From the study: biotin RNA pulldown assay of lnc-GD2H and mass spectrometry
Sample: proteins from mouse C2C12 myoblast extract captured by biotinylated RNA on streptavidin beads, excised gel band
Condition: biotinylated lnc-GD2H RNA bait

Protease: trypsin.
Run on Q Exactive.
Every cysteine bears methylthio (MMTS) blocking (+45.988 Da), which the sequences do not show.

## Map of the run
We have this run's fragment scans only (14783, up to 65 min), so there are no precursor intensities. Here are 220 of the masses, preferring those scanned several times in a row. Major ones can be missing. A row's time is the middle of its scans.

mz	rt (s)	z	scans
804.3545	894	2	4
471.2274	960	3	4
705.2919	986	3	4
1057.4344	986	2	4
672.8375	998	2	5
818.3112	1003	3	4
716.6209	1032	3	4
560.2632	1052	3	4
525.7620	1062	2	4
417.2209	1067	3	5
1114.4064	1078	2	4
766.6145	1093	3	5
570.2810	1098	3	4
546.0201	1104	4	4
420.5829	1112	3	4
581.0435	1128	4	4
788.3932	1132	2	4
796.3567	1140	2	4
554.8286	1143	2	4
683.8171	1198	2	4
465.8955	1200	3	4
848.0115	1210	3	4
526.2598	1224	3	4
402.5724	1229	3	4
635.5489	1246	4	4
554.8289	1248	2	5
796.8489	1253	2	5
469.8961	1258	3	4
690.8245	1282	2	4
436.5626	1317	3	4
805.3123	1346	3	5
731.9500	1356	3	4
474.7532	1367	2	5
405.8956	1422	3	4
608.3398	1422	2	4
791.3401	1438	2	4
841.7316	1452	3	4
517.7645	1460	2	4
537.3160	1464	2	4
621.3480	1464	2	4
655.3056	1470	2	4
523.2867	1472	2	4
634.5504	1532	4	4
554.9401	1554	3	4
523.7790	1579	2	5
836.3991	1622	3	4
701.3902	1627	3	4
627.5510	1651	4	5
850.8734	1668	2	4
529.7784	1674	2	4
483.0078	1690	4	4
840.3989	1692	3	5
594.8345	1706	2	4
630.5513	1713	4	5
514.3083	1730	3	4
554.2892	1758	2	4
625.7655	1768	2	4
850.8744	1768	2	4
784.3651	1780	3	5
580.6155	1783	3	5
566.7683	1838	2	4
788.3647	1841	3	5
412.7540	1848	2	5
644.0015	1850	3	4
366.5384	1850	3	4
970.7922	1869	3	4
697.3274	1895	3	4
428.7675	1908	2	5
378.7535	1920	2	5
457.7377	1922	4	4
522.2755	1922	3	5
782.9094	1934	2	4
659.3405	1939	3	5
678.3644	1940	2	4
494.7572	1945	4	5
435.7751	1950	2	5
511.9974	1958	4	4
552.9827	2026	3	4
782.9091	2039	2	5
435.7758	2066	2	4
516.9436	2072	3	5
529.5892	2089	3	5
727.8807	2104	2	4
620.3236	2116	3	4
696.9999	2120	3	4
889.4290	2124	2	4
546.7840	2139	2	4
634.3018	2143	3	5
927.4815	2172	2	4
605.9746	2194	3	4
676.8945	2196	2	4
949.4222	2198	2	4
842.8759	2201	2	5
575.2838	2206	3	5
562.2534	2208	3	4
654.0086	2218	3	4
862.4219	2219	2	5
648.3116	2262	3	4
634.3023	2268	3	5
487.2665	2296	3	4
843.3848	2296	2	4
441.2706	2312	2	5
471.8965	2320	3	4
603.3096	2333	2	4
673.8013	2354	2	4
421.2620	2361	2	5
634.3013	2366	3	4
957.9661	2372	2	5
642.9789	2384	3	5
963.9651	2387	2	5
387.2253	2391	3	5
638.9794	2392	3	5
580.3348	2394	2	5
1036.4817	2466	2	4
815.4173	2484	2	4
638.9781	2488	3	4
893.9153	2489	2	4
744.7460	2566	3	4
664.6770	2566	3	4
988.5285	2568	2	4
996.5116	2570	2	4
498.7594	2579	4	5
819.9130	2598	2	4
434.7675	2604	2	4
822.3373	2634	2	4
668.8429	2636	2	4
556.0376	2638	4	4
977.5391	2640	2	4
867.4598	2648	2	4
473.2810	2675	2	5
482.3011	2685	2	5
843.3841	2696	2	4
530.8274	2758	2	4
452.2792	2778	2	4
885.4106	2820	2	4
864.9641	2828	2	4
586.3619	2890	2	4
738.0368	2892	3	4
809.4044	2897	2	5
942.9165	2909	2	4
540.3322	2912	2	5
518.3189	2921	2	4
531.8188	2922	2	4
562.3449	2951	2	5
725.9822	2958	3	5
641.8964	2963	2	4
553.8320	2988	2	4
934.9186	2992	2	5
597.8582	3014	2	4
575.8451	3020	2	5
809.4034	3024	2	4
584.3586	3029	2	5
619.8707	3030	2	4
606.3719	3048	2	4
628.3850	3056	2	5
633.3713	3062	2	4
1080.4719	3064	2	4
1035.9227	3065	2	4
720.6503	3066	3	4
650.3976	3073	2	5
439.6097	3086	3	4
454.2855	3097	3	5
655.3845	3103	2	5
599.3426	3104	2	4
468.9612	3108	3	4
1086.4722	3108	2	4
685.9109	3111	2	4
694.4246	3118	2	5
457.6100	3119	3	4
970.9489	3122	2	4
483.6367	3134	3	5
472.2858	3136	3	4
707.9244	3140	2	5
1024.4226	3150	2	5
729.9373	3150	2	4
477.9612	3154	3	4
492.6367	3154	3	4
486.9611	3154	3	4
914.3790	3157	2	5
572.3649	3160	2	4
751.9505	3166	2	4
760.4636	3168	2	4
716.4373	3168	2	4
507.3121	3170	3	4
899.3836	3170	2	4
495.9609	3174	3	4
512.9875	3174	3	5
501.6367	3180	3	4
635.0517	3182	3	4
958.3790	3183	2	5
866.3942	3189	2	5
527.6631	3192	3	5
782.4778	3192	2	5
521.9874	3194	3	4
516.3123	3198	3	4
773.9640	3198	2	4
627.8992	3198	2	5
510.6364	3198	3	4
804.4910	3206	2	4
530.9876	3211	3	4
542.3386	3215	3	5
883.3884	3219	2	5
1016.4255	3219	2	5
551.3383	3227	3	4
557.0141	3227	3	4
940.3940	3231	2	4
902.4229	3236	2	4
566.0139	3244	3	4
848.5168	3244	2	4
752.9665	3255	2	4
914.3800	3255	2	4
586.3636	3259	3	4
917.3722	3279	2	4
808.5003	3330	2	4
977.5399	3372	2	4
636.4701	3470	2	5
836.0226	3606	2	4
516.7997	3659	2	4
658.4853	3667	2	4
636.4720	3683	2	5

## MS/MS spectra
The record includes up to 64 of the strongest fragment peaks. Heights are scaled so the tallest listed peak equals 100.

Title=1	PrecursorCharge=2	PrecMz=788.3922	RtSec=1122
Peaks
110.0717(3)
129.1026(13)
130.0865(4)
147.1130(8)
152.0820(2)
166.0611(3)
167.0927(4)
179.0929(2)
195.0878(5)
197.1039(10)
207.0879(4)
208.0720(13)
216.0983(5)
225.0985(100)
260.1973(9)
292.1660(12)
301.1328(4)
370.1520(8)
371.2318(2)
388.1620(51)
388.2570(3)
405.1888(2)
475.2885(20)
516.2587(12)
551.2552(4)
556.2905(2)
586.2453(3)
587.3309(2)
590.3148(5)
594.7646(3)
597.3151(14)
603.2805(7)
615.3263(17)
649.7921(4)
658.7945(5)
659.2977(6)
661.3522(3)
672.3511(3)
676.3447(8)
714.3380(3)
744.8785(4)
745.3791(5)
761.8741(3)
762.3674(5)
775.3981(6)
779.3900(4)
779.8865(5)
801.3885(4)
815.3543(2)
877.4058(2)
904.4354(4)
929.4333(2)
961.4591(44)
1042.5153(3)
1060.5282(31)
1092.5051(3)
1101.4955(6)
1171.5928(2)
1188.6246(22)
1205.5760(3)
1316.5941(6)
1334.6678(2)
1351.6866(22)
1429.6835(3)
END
Assignment: SHYKVGENADSQIK (confident, 99%)
Protein: Histone H1.0 (H1-0, P10922)
Ion assignments: 110.0717 [Imm-H]; 129.1026 [y1-18]; 130.0865 [y1-17]; 147.1130 [y1]; 197.1039 [a2]; 207.0879 [b2-18]; 216.0983 [internal SQ]; 225.0985 [b2]; 260.1973 [y2]; 292.1660 [internal YK]; 370.1520 [b3-18]; 371.2318 [y3-17]; 388.1620 [b3]; 388.2570 [y3]; 475.2885 [y4]; 516.2587 [b4]; 551.2552 [b10^2]; 587.3309 [a5]; 590.3148 [y5]; 594.7646 [b11^2]; 597.3151 [b5-18]; 615.3263 [b5]; 649.7921 [b12-18^2]; 658.7945 [b12^2]; 659.2977 [b12^2+i]; 661.3522 [y6]; 672.3511 [b6]; 676.3447 [y12^2]; 744.8785 [y13^2]; 745.3791 [y13^2+i]; 775.3981 [y7]; 779.3900 [precursor-18^2]; 779.8865 [precursor-17^2]; 801.3885 [b7]; 904.4354 [y8]; 961.4591 [y9]; 1042.5153 [y10-18]; 1060.5282 [y10]; 1101.4955 [b10]; 1171.5928 [y11-17]; 1188.6246 [y11]; 1316.5941 [b12]; 1334.6678 [y12-17]; 1351.6866 [y12]; 1429.6835 [b13]

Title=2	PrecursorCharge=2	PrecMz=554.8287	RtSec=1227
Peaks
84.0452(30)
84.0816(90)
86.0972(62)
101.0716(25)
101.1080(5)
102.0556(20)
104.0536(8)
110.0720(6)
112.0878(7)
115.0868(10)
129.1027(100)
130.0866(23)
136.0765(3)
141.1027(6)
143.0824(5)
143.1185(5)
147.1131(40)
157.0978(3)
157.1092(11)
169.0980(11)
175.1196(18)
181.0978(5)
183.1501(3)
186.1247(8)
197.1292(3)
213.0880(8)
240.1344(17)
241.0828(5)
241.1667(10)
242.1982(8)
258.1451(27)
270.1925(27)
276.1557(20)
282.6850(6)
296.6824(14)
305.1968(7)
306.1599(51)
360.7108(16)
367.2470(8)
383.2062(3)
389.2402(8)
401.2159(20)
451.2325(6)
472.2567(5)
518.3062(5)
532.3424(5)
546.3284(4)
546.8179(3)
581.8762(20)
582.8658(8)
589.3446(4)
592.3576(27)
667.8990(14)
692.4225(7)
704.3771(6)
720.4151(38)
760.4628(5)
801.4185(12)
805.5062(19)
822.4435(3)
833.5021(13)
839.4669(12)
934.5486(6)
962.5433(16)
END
Assignment: RLPPQQIEK (confident, 99%)
Protein: F-actin-capping protein subunit beta (Capzb, P47757)
Ion assignments: 84.0452 [Imm-E-18]; 84.0816 [Imm-K-17]; 86.0972 [Imm-L/I]; 101.0716 [Imm-Q]; 101.1080 [Imm-K]; 102.0556 [Imm-E]; 112.0878 [Imm-R-17]; 129.1027 [y1-18]; 130.0866 [y1-17]; 147.1131 [y1]; 242.1982 [a2]; 258.1451 [y2-18]; 270.1925 [b2]; 276.1557 [y2]; 296.6824 [b5^2]; 360.7108 [b6^2]; 367.2470 [b3]; 389.2402 [y3]; 451.2325 [internal PPQQ]; 592.3576 [b5]; 692.4225 [a6]; 720.4151 [b6]; 805.5062 [a7]; 822.4435 [y7-17]; 833.5021 [b7]; 839.4669 [y7]; 934.5486 [a8]; 962.5433 [b8]

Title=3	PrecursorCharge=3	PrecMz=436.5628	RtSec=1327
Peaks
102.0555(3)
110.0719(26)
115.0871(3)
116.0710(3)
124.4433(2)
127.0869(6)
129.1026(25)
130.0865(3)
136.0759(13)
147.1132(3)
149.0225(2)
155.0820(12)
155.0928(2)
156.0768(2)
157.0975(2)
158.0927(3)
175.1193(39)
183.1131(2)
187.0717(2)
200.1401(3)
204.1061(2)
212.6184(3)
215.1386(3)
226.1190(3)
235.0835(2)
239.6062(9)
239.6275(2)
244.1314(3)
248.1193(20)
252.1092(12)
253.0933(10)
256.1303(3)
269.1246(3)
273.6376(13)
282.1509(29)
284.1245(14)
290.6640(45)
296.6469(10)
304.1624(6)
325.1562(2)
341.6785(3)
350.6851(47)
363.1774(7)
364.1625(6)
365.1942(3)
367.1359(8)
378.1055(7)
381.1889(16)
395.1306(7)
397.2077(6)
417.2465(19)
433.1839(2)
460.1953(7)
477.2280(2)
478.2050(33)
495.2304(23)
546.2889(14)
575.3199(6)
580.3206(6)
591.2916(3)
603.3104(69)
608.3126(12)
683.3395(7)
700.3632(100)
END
Assignment: KDHNIPGELER (confident, 99%)
Protein: Myosin-10 (Myh10, Q61879)
Ion assignments: 102.0555 [Imm-E]; 110.0719 [Imm-H]; 127.0869 [internal PG-28]; 155.0820 [internal PG]; 158.0927 [y1-17]; 175.1193 [y1]; 187.0717 [internal GE]; 226.1190 [b2-18]; 239.6062 [b4-17^2]; 244.1314 [b2]; 248.1193 [b4^2]; 252.1092 [internal HN]; 253.0933 [internal DH]; 284.1245 [internal PGE]; 304.1624 [y2]; 341.6785 [y6-18^2]; 350.6851 [y6^2]; 363.1774 [b3-18]; 364.1625 [b3-17]; 365.1942 [internal HNI]; 367.1359 [internal DHN]; 381.1889 [b3]; 397.2077 [internal IPGE]; 417.2465 [y3]; 478.2050 [b4-17]; 495.2304 [b4]; 546.2889 [y4]; 580.3206 [a5]; 591.2916 [b5-17]; 603.3104 [y5]; 608.3126 [b5]; 683.3395 [y6-17]; 700.3632 [y6]

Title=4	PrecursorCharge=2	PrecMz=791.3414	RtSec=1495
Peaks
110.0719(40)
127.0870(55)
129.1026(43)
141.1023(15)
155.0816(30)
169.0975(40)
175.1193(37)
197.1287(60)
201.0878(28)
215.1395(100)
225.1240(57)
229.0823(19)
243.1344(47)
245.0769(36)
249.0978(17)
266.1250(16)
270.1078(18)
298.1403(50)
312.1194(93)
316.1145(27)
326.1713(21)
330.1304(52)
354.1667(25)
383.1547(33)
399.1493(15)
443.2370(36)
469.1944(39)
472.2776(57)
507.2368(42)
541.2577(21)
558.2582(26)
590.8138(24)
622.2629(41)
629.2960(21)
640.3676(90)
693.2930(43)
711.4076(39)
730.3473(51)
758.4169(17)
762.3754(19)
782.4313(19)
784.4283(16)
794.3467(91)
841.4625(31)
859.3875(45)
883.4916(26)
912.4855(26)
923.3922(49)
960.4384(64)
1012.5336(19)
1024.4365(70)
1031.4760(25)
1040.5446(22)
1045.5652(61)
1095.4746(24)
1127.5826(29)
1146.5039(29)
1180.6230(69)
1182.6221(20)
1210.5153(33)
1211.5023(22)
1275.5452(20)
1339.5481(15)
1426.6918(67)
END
Assignment: ELEDATETADAM(ox)NR (confident, 99%)
Protein: Myosin-9 (Myh9, Q8VDD5)
Ion assignments: 175.1193 [y1]; 215.1395 [a2]; 225.1240 [b2-18]; 243.1344 [b2]; 316.1145 [internal EDA]; 354.1667 [b3-18]; 443.2370 [y4-64]; 469.1944 [b4-18]; 507.2368 [y4]; 622.2629 [y5]; 693.2930 [y6]; 730.3473 [y7-64]; 794.3467 [y7]; 859.3875 [y8-64]; 923.3922 [y8]; 960.4384 [y9-64]; 1024.4365 [y9]; 1031.4760 [y10-64]; 1095.4746 [y10]; 1146.5039 [y11-64]; 1210.5153 [y11]; 1275.5452 [y12-64]; 1339.5481 [y12]

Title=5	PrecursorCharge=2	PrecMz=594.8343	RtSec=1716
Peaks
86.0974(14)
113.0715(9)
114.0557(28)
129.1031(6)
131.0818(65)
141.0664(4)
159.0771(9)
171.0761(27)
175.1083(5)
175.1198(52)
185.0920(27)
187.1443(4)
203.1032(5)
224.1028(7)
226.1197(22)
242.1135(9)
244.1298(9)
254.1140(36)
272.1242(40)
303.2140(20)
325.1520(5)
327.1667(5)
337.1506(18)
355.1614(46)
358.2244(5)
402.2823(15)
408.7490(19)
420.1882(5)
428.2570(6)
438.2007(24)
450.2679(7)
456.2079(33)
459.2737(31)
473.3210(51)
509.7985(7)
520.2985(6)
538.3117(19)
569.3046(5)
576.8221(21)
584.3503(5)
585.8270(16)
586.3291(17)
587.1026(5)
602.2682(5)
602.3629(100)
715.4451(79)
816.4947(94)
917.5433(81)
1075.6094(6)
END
Assignment: (ac)-AGTTTIEAVKR (confident, 99%)
Protein: Isoform 2 of Tropomyosin alpha-3 chain (Tpm3, P21107-2) (or a close relative)
Ion assignments: 86.0974 [Imm-L/I]; 114.0557 [b1]; 131.0818 [internal GT-28]; 141.0664 [internal GT-18]; 159.0771 [internal GT]; 171.0761 [b2]; 175.1083 [internal TT-28]; 175.1198 [y1]; 185.0920 [internal TT-18]; 203.1032 [internal TT]; 244.1298 [a3]; 254.1140 [b3-18]; 272.1242 [b3]; 303.2140 [y2]; 355.1614 [b4-18]; 358.2244 [y6^2]; 402.2823 [y3]; 408.7490 [y7^2]; 450.2679 [y8-18^2]; 456.2079 [b5-18]; 459.2737 [y8^2]; 473.3210 [y4]; 509.7985 [y9^2]; 538.3117 [y10^2]; 584.3503 [y5-18]; 585.8270 [precursor-18^2]; 586.3291 [precursor-18^2+i]; 602.3629 [y5]; 715.4451 [y6]; 816.4947 [y7]; 917.5433 [y8]; 1075.6094 [y10]

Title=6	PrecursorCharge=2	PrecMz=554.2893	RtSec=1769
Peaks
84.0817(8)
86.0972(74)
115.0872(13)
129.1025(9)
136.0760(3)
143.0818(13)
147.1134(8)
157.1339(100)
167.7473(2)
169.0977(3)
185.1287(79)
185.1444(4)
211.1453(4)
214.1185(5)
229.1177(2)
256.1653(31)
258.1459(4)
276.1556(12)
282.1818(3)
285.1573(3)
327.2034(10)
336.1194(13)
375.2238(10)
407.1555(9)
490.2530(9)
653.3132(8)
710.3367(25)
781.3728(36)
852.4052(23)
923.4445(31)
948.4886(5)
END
Assignment: ALAAAGYDVEK (confident, 99%)
Protein: Histone H1.4 (H1-4, P43274) (or a close relative)
Ion assignments: 84.0817 [Imm-K-17]; 86.0972 [Imm-L/I]; 115.0872 [internal AA-28]; 129.1025 [y1-18]; 136.0760 [Imm-Y]; 143.0818 [internal AA]; 147.1134 [y1]; 157.1339 [a2]; 185.1287 [b2]; 214.1185 [internal AAA]; 229.1177 [internal VE]; 256.1653 [b3]; 258.1459 [y2-18]; 276.1556 [y2]; 327.2034 [b4]; 336.1194 [internal GYD]; 375.2238 [y3]; 407.1555 [internal AGYD]; 490.2530 [y4]; 653.3132 [y5]; 710.3367 [y6]; 781.3728 [y7]; 852.4052 [y8]; 923.4445 [y9]

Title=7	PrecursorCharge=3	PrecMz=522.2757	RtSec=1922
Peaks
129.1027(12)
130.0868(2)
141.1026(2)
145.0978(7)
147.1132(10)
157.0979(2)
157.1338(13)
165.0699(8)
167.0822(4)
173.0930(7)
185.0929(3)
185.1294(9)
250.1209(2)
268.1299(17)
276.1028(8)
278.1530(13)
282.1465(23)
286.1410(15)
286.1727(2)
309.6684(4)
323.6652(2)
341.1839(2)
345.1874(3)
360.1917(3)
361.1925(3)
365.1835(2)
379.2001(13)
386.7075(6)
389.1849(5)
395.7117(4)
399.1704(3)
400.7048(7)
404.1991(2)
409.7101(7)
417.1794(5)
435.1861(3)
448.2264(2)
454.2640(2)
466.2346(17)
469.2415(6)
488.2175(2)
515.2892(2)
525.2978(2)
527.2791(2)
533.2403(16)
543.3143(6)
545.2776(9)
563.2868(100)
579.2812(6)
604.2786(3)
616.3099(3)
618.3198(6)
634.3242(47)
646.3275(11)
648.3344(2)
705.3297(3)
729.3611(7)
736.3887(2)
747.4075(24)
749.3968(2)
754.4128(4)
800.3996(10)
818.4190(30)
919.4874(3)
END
Assignment: M(ox)QKEITALAPSTMK (confident, 99%)
Protein: Actin, cytoplasmic 2 (Actg1, P63260) (or a close relative)
Ion assignments: 129.1027 [y1-18]; 130.0868 [y1-17]; 145.0978 [internal TA-28]; 147.1132 [y1]; 157.0979 [internal PS-28]; 157.1338 [internal AL-28]; 167.0822 [internal PS-18]; 173.0930 [internal TA]; 185.0929 [internal PS]; 185.1294 [internal AL]; 268.1299 [internal PST-18]; 276.1028 [b2]; 278.1530 [y2]; 282.1465 [y5^2]; 286.1410 [internal PST]; 323.6652 [b5^2]; 361.1925 [y3-18]; 365.1835 [b6-18^2]; 379.2001 [y3]; 400.7048 [b7-18^2]; 404.1991 [b3]; 409.7101 [b7^2]; 417.1794 [internal PSTM]; 448.2264 [y4-18]; 466.2346 [y4]; 469.2415 [b4-64]; 533.2403 [b4]; 545.2776 [y5-18]; 563.2868 [y5]; 616.3099 [y6-18]; 634.3242 [y6]; 646.3275 [b5]; 729.3611 [b6-18]; 747.4075 [y7]; 754.4128 [b7-64]; 800.3996 [b7-18]; 818.4190 [b7]; 919.4874 [y9]

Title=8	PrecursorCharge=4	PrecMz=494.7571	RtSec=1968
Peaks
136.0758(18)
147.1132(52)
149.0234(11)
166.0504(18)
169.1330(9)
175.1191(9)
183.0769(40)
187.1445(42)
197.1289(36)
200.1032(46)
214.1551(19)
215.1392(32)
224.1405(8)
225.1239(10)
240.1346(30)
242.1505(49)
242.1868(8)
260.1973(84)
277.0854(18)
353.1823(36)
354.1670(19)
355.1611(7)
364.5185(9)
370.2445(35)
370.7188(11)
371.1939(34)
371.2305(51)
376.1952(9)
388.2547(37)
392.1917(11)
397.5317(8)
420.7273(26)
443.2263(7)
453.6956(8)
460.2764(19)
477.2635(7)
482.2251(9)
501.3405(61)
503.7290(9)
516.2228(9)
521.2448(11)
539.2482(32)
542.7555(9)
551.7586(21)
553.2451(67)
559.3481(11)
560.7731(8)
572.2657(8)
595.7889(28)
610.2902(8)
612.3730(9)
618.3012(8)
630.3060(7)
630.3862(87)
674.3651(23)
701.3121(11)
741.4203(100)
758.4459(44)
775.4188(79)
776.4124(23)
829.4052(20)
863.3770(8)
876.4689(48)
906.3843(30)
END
Assignment: AQKDEEKM(ox)EIQEIQLK (confident, 99%)
Protein: Tropomyosin alpha-1 chain (Tpm1, P58771)
Ion assignments: 147.1132 [y1]; 183.0769 [b2-17]; 200.1032 [b2]; 214.1551 [internal IQ-28]; 242.1505 [internal IQ]; 242.1868 [y2-18]; 260.1973 [y2]; 277.0854 [internal M(ox)E]; 353.1823 [internal EIQ-18]; 370.2445 [y3-18]; 370.7188 [y6-18^2]; 371.1939 [internal EIQ]; 371.2305 [y3-17]; 388.2547 [y3]; 443.2263 [b4]; 501.3405 [y4]; 553.2451 [b9^2]; 572.2657 [b5]; 612.3730 [y5-18]; 630.3862 [y5]; 701.3121 [b6]; 741.4203 [y6-17]; 758.4459 [y6]; 829.4052 [b7]

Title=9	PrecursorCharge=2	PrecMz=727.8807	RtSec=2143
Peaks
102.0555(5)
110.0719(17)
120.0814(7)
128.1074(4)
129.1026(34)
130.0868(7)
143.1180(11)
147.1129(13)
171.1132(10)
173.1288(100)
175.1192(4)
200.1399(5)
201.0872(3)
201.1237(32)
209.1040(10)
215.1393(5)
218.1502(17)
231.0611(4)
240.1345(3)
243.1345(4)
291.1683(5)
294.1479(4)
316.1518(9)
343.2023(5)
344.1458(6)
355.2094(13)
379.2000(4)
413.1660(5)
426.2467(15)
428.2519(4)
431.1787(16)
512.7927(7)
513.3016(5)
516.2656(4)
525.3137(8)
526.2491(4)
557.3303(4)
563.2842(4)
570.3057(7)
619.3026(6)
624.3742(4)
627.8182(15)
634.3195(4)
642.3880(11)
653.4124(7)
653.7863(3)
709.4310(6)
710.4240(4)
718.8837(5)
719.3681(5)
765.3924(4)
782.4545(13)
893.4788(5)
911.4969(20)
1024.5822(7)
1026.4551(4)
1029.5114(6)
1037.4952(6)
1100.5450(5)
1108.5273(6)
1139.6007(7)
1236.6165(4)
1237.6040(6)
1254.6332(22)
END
Assignment: SIDDLEEKVAHAK (confident, 99%)
Protein: Isoform 2 of Tropomyosin alpha-1 chain (Tpm1, P58771-2) (or a close relative)
Ion assignments: 102.0555 [Imm-E]; 110.0719 [Imm-H]; 129.1026 [y1-18]; 130.0868 [y1-17]; 143.1180 [internal VA-28]; 147.1129 [y1]; 171.1132 [internal VA]; 173.1288 [a2]; 200.1399 [y2-18]; 201.1237 [b2]; 209.1040 [internal AH]; 215.1393 [internal LE-28]; 218.1502 [y2]; 231.0611 [internal DD]; 243.1345 [internal LE]; 316.1518 [b3]; 344.1458 [internal IDD]; 355.2094 [y3]; 413.1660 [b4-18]; 426.2467 [y4]; 428.2519 [internal EKVA]; 431.1787 [b4]; 512.7927 [y9^2]; 525.3137 [y5]; 526.2491 [b5-18]; 570.3057 [y10^2]; 619.3026 [b11^2]; 627.8182 [y11^2]; 653.4124 [y6]; 718.8837 [precursor-18^2]; 719.3681 [precursor-17^2]; 782.4545 [y7]; 893.4788 [y8-18]; 911.4969 [y8]; 1024.5822 [y9]; 1029.5114 [b9]; 1100.5450 [b10]; 1139.6007 [y10]; 1236.6165 [y11-18]; 1237.6040 [b11]; 1254.6332 [y11]

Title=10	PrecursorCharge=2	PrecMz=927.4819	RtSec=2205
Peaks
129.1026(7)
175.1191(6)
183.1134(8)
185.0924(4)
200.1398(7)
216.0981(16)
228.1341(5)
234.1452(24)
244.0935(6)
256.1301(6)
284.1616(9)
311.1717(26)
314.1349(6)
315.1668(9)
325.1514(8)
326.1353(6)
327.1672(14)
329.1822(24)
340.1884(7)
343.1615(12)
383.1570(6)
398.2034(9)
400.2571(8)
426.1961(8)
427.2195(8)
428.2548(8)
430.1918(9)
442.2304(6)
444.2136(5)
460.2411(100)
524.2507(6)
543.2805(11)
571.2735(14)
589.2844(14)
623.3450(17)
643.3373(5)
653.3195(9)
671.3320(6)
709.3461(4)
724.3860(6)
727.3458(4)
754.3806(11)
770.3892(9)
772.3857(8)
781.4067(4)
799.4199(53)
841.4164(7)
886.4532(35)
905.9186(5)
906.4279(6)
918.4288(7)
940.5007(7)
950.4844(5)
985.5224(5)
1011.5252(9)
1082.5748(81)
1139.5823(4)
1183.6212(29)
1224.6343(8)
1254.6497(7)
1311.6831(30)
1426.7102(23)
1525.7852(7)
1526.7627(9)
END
Assignment: LSQVN(deam)GATPVSPIEPESK (confident, 99%)
Protein: Myb-binding protein 1A (Mybbp1a, Q7TPV4)
Ion assignments: 129.1026 [y1-18]; 183.1134 [b2-18]; 185.0924 [internal SP]; 200.1398 [internal QV-28]; 216.0981 [internal SQ]; 228.1341 [internal QV]; 234.1452 [y2]; 244.0935 [internal N(deam)GA]; 284.1616 [internal PVS]; 311.1717 [b3-18]; 314.1349 [internal PES]; 315.1668 [internal SQV]; 327.1672 [internal GATP]; 329.1822 [b3]; 340.1884 [internal PIE]; 343.1615 [internal QVN(deam)]; 400.2571 [a4]; 427.2195 [internal SPIE]; 428.2548 [b4]; 430.1918 [internal SQVN(deam)]; 442.2304 [y4-18]; 460.2411 [y4]; 543.2805 [b5]; 571.2735 [y5-18]; 589.2844 [y5]; 623.3450 [internal PVSPIE]; 653.3195 [internal PIEPES]; 671.3320 [b7]; 754.3806 [b8-18]; 772.3857 [b8]; 781.4067 [y7-18]; 799.4199 [y7]; 886.4532 [y8]; 985.5224 [y9]; 1082.5748 [y10]; 1183.6212 [y11]; 1254.6497 [y12]; 1311.6831 [y13]; 1426.7102 [y14]; 1525.7852 [y15]

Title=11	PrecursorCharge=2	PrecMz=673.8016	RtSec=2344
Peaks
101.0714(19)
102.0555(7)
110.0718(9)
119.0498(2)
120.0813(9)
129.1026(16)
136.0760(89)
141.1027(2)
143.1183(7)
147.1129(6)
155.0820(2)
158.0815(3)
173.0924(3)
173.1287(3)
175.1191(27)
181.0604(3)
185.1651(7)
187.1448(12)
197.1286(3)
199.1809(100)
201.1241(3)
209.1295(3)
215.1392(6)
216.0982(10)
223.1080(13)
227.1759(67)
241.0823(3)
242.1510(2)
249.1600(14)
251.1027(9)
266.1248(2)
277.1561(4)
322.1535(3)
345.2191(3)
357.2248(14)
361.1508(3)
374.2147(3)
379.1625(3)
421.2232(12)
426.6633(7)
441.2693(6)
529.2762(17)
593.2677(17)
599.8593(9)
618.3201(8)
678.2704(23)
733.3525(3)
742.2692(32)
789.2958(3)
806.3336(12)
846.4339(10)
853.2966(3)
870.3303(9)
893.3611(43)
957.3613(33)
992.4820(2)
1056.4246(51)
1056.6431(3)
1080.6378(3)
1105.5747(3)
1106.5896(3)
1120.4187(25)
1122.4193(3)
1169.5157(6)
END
Assignment: ILYSQCGDVM(ox)R (confident, 99%)
Protein: Myosin light polypeptide 6 (Myl6, Q60605)
Ion assignments: 101.0714 [Imm-Q]; 136.0760 [Imm-Y]; 175.1191 [y1]; 199.1809 [a2]; 216.0982 [internal SQ]; 223.1080 [internal YS-28]; 227.1759 [b2]; 249.1600 [internal LY-28]; 251.1027 [internal YS]; 277.1561 [internal LY]; 322.1535 [y2]; 357.2248 [y3-64]; 361.1508 [internal YSQ-18]; 379.1625 [internal YSQ]; 421.2232 [y3]; 426.6633 [y7-18^2]; 529.2762 [y5-64]; 593.2677 [y5]; 678.2704 [y6-64]; 742.2692 [y6]; 806.3336 [y7-64]; 853.2966 [y7-17]; 870.3303 [y7]; 893.3611 [y8-64]; 957.3613 [y8]; 1056.4246 [y9-64]; 1120.4187 [y9]; 1169.5157 [y10-64]

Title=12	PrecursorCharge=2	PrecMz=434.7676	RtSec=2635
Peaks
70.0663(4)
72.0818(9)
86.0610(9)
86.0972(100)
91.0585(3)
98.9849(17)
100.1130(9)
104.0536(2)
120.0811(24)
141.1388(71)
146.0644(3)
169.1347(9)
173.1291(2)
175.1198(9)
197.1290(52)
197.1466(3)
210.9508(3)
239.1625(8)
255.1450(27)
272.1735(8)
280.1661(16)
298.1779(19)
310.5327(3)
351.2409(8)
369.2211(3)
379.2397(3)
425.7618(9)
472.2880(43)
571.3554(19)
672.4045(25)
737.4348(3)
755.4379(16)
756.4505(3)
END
Assignment: LSPVISPR (confident, 98%)
Protein: Phosphodiesterase (Pde4d, F6QFD1)
Ion assignments: 70.0663 [Imm-P]; 72.0818 [Imm-V]; 86.0972 [Imm-L/I]; 169.1347 [internal PV-28]; 173.1291 [a2]; 175.1198 [y1]; 197.1290 [internal PV]; 255.1450 [y2-17]; 272.1735 [y2]; 280.1661 [b3-18]; 298.1779 [b3]; 369.2211 [y7-18^2]; 379.2397 [b4-18]; 425.7618 [precursor-18^2]; 472.2880 [y4]; 571.3554 [y5]; 737.4348 [y7-18]; 755.4379 [y7]

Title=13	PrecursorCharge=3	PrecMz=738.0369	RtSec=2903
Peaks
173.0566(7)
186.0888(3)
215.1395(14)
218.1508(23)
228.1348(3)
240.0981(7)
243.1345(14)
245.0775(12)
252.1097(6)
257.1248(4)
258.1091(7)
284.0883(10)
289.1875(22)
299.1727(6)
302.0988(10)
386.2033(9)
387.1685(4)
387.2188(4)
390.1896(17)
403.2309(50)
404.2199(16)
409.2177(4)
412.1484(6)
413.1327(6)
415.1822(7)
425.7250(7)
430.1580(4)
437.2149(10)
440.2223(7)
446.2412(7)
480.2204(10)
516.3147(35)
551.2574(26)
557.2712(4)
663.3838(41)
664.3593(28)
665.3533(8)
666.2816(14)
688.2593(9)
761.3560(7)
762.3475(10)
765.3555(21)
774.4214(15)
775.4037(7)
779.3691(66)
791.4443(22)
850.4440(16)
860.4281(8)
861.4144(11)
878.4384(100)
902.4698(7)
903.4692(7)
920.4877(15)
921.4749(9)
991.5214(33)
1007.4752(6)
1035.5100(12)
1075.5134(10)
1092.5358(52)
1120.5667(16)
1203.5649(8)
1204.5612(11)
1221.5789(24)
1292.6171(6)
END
Assignment: LGEHNIDVLEGN(deam)EQFINAAK (confident, 98%)
Protein: Trypsin (P00761, Sus scrofa), a common contaminant
Ion assignments: 173.0566 [internal GN(deam)]; 186.0888 [internal NA]; 215.1395 [internal LE-28]; 218.1508 [y2]; 228.1348 [internal NI]; 240.0981 [internal EQ-18]; 243.1345 [internal LE]; 245.0775 [internal N(deam)E]; 252.1097 [internal HN]; 257.1248 [internal NAA]; 258.1091 [internal EQ]; 284.0883 [internal EGN(deam)-18]; 289.1875 [y3]; 299.1727 [internal INA]; 302.0988 [internal EGN(deam)]; 386.2033 [y4-17]; 390.1896 [b7^2]; 403.2309 [y4]; 409.2177 [a4]; 415.1822 [internal LEGN(deam)]; 430.1580 [internal GN(deam)EQ]; 437.2149 [b4]; 446.2412 [internal FINA]; 480.2204 [internal HNID]; 516.3147 [y5]; 551.2574 [b5]; 663.3838 [y6]; 761.3560 [b7-18]; 762.3475 [b7-17]; 774.4214 [y7-17]; 779.3691 [b7]; 791.4443 [y7]; 850.4440 [a8]; 860.4281 [b8-18]; 861.4144 [b8-17]; 878.4384 [b8]; 902.4698 [y8-18]; 903.4692 [y8-18+i]; 920.4877 [y8]; 991.5214 [b9]; 1035.5100 [y9]; 1075.5134 [y10-17]; 1092.5358 [y10]; 1120.5667 [b10]; 1203.5649 [y11-18]; 1204.5612 [y11-17]; 1221.5789 [y11]; 1292.6171 [b12]

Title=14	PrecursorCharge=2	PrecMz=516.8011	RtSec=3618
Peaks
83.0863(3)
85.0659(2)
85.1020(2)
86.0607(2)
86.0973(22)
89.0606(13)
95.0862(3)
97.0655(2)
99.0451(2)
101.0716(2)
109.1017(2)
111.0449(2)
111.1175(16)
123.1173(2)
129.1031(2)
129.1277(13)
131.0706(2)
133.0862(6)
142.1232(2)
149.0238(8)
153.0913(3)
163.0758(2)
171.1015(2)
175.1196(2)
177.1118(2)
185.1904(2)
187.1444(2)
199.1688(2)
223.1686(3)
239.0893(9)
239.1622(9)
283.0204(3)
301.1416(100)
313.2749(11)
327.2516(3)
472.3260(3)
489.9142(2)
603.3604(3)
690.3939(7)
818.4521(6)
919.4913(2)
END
Assignment: LTQSMAIIR (confident, 99%)
Protein: Glutathione S-transferase class-mu 26 kDa isozyme (P08515, Schistosoma japonicum)
Ion assignments: 86.0973 [Imm-L/I]; 101.0716 [Imm-Q]; 175.1196 [y1]; 187.1444 [a2]; 472.3260 [y4]; 603.3604 [y5]; 690.3939 [y6]; 818.4521 [y7]; 919.4913 [y8]

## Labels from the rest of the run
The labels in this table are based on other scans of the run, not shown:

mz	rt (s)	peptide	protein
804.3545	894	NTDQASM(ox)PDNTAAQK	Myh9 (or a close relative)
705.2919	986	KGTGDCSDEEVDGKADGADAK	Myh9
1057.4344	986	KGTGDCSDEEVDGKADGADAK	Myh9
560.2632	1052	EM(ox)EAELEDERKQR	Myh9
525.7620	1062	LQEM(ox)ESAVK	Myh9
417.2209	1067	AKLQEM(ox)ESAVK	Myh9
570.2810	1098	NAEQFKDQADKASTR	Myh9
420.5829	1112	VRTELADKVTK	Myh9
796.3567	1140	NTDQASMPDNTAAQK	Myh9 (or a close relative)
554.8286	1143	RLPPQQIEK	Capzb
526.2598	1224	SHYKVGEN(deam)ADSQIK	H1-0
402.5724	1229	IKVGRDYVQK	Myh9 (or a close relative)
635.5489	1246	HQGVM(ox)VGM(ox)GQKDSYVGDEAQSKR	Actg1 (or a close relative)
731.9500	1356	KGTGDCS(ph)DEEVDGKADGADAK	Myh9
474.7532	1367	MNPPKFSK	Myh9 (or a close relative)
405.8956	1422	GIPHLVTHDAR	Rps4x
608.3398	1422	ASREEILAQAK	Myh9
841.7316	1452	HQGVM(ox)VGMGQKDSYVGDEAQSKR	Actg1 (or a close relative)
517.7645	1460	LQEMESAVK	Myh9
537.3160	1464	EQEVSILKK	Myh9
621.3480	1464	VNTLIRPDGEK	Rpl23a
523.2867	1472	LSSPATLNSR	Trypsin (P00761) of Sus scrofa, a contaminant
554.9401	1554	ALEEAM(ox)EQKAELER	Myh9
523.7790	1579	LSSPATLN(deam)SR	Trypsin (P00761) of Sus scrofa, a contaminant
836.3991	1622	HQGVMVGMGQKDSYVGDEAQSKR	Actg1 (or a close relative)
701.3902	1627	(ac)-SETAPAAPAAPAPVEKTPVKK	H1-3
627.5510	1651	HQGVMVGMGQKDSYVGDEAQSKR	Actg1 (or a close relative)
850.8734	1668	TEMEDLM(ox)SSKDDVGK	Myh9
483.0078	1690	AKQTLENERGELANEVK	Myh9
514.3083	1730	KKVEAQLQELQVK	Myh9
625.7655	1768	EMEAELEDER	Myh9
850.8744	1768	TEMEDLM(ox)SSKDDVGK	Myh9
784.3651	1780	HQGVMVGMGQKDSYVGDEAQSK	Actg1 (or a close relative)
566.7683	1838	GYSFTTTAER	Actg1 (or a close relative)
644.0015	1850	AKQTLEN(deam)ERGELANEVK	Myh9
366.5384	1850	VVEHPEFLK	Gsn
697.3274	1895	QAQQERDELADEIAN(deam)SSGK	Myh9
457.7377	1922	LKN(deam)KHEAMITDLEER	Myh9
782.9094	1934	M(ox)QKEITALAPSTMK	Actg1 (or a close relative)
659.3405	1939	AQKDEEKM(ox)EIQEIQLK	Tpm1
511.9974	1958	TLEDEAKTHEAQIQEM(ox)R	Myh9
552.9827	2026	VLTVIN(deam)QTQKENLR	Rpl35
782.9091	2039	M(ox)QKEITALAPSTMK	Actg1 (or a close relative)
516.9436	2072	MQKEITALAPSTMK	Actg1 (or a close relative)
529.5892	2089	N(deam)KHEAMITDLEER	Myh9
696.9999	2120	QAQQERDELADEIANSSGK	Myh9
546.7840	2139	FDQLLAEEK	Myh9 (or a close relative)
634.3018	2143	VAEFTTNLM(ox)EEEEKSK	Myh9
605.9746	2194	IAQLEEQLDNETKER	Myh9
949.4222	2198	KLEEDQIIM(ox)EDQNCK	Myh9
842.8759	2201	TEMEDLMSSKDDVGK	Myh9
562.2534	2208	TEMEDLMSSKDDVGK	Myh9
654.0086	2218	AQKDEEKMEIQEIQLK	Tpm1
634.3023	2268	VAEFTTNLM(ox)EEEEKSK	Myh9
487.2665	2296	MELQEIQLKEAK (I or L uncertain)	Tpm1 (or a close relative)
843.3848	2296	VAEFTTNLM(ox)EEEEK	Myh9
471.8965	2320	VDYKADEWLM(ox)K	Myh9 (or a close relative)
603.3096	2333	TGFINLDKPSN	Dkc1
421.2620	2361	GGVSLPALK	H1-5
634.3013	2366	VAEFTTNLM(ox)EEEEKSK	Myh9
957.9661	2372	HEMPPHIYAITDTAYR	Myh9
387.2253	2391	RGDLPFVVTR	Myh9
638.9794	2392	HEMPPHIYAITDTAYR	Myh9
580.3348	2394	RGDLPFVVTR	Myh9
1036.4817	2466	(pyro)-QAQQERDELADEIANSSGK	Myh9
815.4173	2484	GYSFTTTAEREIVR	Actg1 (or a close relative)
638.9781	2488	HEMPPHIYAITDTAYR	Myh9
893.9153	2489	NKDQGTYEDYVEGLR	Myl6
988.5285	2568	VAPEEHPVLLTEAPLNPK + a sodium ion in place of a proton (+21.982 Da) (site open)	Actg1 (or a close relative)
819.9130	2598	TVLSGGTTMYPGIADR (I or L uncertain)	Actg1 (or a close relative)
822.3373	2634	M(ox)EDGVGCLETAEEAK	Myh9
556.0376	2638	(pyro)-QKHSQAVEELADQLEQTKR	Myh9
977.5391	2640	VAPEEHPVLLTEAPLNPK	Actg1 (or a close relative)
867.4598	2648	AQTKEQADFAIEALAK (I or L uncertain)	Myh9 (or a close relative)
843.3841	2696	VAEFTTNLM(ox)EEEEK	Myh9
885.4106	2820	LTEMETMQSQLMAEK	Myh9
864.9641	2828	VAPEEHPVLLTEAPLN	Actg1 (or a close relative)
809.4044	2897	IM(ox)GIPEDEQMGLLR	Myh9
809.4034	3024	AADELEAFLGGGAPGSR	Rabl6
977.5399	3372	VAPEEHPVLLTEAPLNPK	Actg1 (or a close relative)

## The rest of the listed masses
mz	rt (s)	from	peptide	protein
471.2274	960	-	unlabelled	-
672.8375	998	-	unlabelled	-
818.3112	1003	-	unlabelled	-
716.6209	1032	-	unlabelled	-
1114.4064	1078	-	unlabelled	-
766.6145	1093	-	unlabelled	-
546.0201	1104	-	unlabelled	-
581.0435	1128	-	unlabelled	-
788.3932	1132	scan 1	SHYKVGENADSQIK	H1-0
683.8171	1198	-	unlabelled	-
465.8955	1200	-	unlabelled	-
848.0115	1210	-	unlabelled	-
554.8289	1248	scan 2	RLPPQQIEK	Capzb
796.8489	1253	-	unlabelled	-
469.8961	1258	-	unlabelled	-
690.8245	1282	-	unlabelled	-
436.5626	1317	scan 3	KDHNIPGELER	Myh10
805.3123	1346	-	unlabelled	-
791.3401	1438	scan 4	ELEDATETADAM(ox)NR	Myh9
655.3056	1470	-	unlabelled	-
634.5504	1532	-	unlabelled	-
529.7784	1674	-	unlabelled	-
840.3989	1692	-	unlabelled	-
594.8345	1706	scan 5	(ac)-AGTTTIEAVKR	Tpm3 (or a close relative)
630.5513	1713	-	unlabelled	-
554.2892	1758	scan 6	ALAAAGYDVEK	H1-4 (or a close relative)
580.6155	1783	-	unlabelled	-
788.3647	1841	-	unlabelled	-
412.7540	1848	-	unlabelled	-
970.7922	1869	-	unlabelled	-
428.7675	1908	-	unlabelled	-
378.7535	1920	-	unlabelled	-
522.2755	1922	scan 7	M(ox)QKEITALAPSTMK	Actg1 (or a close relative)
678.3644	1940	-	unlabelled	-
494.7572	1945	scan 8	AQKDEEKM(ox)EIQEIQLK	Tpm1
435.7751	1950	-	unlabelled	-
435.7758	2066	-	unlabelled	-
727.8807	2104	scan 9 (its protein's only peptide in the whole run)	SIDDLEEKVAHAK	Tpm1 (or a close relative) (rests on one peptide)
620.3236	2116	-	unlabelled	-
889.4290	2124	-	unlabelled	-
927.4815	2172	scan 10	LSQVN(deam)GATPVSPIEPESK	Mybbp1a
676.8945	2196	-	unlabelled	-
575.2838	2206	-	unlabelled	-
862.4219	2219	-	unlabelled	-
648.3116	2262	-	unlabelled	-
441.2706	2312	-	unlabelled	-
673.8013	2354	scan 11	ILYSQCGDVM(ox)R	Myl6
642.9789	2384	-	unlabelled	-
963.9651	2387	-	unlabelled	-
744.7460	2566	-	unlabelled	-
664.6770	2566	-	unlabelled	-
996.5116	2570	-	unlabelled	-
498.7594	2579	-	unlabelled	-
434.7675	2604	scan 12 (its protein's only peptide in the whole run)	LSPVISPR	Pde4d (rests on one peptide)
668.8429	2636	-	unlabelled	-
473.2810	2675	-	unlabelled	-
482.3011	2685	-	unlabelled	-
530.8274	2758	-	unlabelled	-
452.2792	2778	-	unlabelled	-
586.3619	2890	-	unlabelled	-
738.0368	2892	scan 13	LGEHNIDVLEGN(deam)EQFINAAK	Trypsin (P00761) of Sus scrofa, a contaminant
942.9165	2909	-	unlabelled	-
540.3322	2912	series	probably a PEG-type polymer or detergent, one of a series 44.026 Da apart in neutral mass	-
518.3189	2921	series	probably a PEG-type polymer or detergent, one of a series 44.026 Da apart in neutral mass	-
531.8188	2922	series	probably a PEG-type polymer or detergent, one of a series 44.026 Da apart in neutral mass	-
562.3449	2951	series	probably a PEG-type polymer or detergent, one of a series 44.026 Da apart in neutral mass	-
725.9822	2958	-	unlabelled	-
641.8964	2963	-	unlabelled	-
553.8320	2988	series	probably a PEG-type polymer or detergent, one of a series 44.026 Da apart in neutral mass	-
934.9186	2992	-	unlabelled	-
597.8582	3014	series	probably a PEG-type polymer or detergent, one of a series 44.026 Da apart in neutral mass	-
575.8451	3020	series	probably a PEG-type polymer or detergent, one of a series 44.026 Da apart in neutral mass	-
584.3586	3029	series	probably a PEG-type polymer or detergent, one of a series 44.026 Da apart in neutral mass	-
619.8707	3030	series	probably a PEG-type polymer or detergent, one of a series 44.026 Da apart in neutral mass	-
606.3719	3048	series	probably a PEG-type polymer or detergent, one of a series 44.026 Da apart in neutral mass	-
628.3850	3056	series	probably a PEG-type polymer or detergent, one of a series 44.026 Da apart in neutral mass	-
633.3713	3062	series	probably a PEG-type polymer or detergent, one of a series 44.026 Da apart in neutral mass	-
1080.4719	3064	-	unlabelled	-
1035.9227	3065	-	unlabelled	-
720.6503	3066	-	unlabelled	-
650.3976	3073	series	probably a PEG-type polymer or detergent, one of a series 44.026 Da apart in neutral mass	-
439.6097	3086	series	probably a PEG-type polymer or detergent, one of a series 44.026 Da apart in neutral mass	-
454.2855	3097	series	probably a PEG-type polymer or detergent, one of a series 44.026 Da apart in neutral mass	-
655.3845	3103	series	probably a PEG-type polymer or detergent, one of a series 44.026 Da apart in neutral mass	-
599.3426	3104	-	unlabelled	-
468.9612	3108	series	probably a PEG-type polymer or detergent, one of a series 44.026 Da apart in neutral mass	-
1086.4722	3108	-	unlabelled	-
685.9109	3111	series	probably a PEG-type polymer or detergent, one of a series 44.026 Da apart in neutral mass	-
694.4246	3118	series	probably a PEG-type polymer or detergent, one of a series 44.026 Da apart in neutral mass	-
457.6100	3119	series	probably a PEG-type polymer or detergent, one of a series 44.026 Da apart in neutral mass	-
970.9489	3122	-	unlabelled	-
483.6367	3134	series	probably a PEG-type polymer or detergent, one of a series 44.026 Da apart in neutral mass	-
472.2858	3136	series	probably a PEG-type polymer or detergent, one of a series 44.026 Da apart in neutral mass	-
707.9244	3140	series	probably a PEG-type polymer or detergent, one of a series 44.026 Da apart in neutral mass	-
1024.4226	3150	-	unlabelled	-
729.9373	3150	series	probably a PEG-type polymer or detergent, one of a series 44.026 Da apart in neutral mass	-
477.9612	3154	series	probably a PEG-type polymer or detergent, one of a series 44.026 Da apart in neutral mass	-
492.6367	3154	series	probably a PEG-type polymer or detergent, one of a series 44.026 Da apart in neutral mass	-
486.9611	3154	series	probably a PEG-type polymer or detergent, one of a series 44.026 Da apart in neutral mass	-
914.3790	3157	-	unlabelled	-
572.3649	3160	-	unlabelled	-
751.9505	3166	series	probably a PEG-type polymer or detergent, one of a series 44.026 Da apart in neutral mass	-
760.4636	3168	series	probably a PEG-type polymer or detergent, one of a series 44.026 Da apart in neutral mass	-
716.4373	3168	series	probably a PEG-type polymer or detergent, one of a series 44.026 Da apart in neutral mass	-
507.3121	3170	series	probably a PEG-type polymer or detergent, one of a series 44.026 Da apart in neutral mass	-
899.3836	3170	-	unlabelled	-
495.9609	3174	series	probably a PEG-type polymer or detergent, one of a series 44.026 Da apart in neutral mass	-
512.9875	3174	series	probably a PEG-type polymer or detergent, one of a series 44.026 Da apart in neutral mass	-
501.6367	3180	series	probably a PEG-type polymer or detergent, one of a series 44.026 Da apart in neutral mass	-
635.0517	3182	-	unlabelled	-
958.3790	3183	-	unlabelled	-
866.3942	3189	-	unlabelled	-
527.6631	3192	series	probably a PEG-type polymer or detergent, one of a series 44.026 Da apart in neutral mass	-
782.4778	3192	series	probably a PEG-type polymer or detergent, one of a series 44.026 Da apart in neutral mass	-
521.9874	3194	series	probably a PEG-type polymer or detergent, one of a series 44.026 Da apart in neutral mass	-
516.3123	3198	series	probably a PEG-type polymer or detergent, one of a series 44.026 Da apart in neutral mass	-
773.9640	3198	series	probably a PEG-type polymer or detergent, one of a series 44.026 Da apart in neutral mass	-
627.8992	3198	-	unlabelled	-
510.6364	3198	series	probably a PEG-type polymer or detergent, one of a series 44.026 Da apart in neutral mass	-
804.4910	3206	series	probably a PEG-type polymer or detergent, one of a series 44.026 Da apart in neutral mass	-
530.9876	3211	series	probably a PEG-type polymer or detergent, one of a series 44.026 Da apart in neutral mass	-
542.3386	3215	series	probably a PEG-type polymer or detergent, one of a series 44.026 Da apart in neutral mass	-
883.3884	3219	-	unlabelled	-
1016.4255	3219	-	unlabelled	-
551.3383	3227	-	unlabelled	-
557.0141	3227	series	probably a PEG-type polymer or detergent, one of a series 44.026 Da apart in neutral mass	-
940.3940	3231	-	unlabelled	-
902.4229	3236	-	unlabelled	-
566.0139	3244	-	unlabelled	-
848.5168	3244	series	probably a PEG-type polymer or detergent, one of a series 44.026 Da apart in neutral mass	-
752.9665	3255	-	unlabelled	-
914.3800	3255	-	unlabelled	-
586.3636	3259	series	probably a PEG-type polymer or detergent, one of a series 44.026 Da apart in neutral mass	-
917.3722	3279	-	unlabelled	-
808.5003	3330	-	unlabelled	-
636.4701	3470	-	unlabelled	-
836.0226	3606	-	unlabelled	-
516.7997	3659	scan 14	LTQSMAIIR	Glutathione S-transferase class-mu 26 kDa isozyme (P08515)
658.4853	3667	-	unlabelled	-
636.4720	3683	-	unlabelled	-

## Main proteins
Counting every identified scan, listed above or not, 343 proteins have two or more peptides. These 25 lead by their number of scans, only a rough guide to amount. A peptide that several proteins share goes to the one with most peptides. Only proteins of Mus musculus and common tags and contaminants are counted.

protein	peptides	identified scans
Myosin-9 (Myh9, Q8VDD5)	256	1549
Actin, cytoplasmic 2 (Actg1, P63260)	63	478
Myosin-10 (Myh10, Q61879)	111	230
Tropomyosin alpha-1 chain (Tpm1, P58771)	56	208
Vimentin (Vim, P20152)	39	110
Histone H1.5 (H1-5, P43276)	22	97
Plectin (Plec, Q9QXS1)	82	94
Trypsin (P00761, Sus scrofa), a common contaminant	18	88
Histone H1.4 (H1-4, P43274)	14	85
Nucleolar protein 56 (Nop56, Q9D6Z1)	31	78
Unconventional myosin-Va (Myo5a, Q99104)	43	56
Myosin light polypeptide 6 (Myl6, Q60605)	15	54
Histone H1.0 (H1-0, P10922)	16	53
Prelamin-A/C (Lmna, P48678)	33	50
Tropomyosin beta chain (Tpm2, P58774)	19	46
Myb-binding protein 1A (Mybbp1a, Q7TPV4)	25	43
Gelsolin (Gsn, P13020)	23	43
Tropomodulin-3 (Tmod3, Q9JHJ0)	19	42
Histone H1.3 (H1-3, P43277)	6	42
F-actin-capping protein subunit beta (Capzb, P47757)	13	39
Glutathione S-transferase class-mu 26 kDa isozyme (P08515, Schistosoma japonicum)	18	38
Nucleolar RNA helicase 2 (Ddx21, Q9JIK5)	22	37
Drebrin (Dbn1, Q9QXS6)	17	37
Alpha-enolase (Eno1, P17182)	17	37
Isoform 2 of Tropomyosin alpha-3 chain (Tpm3, P21107-2) (or a close relative)	12	36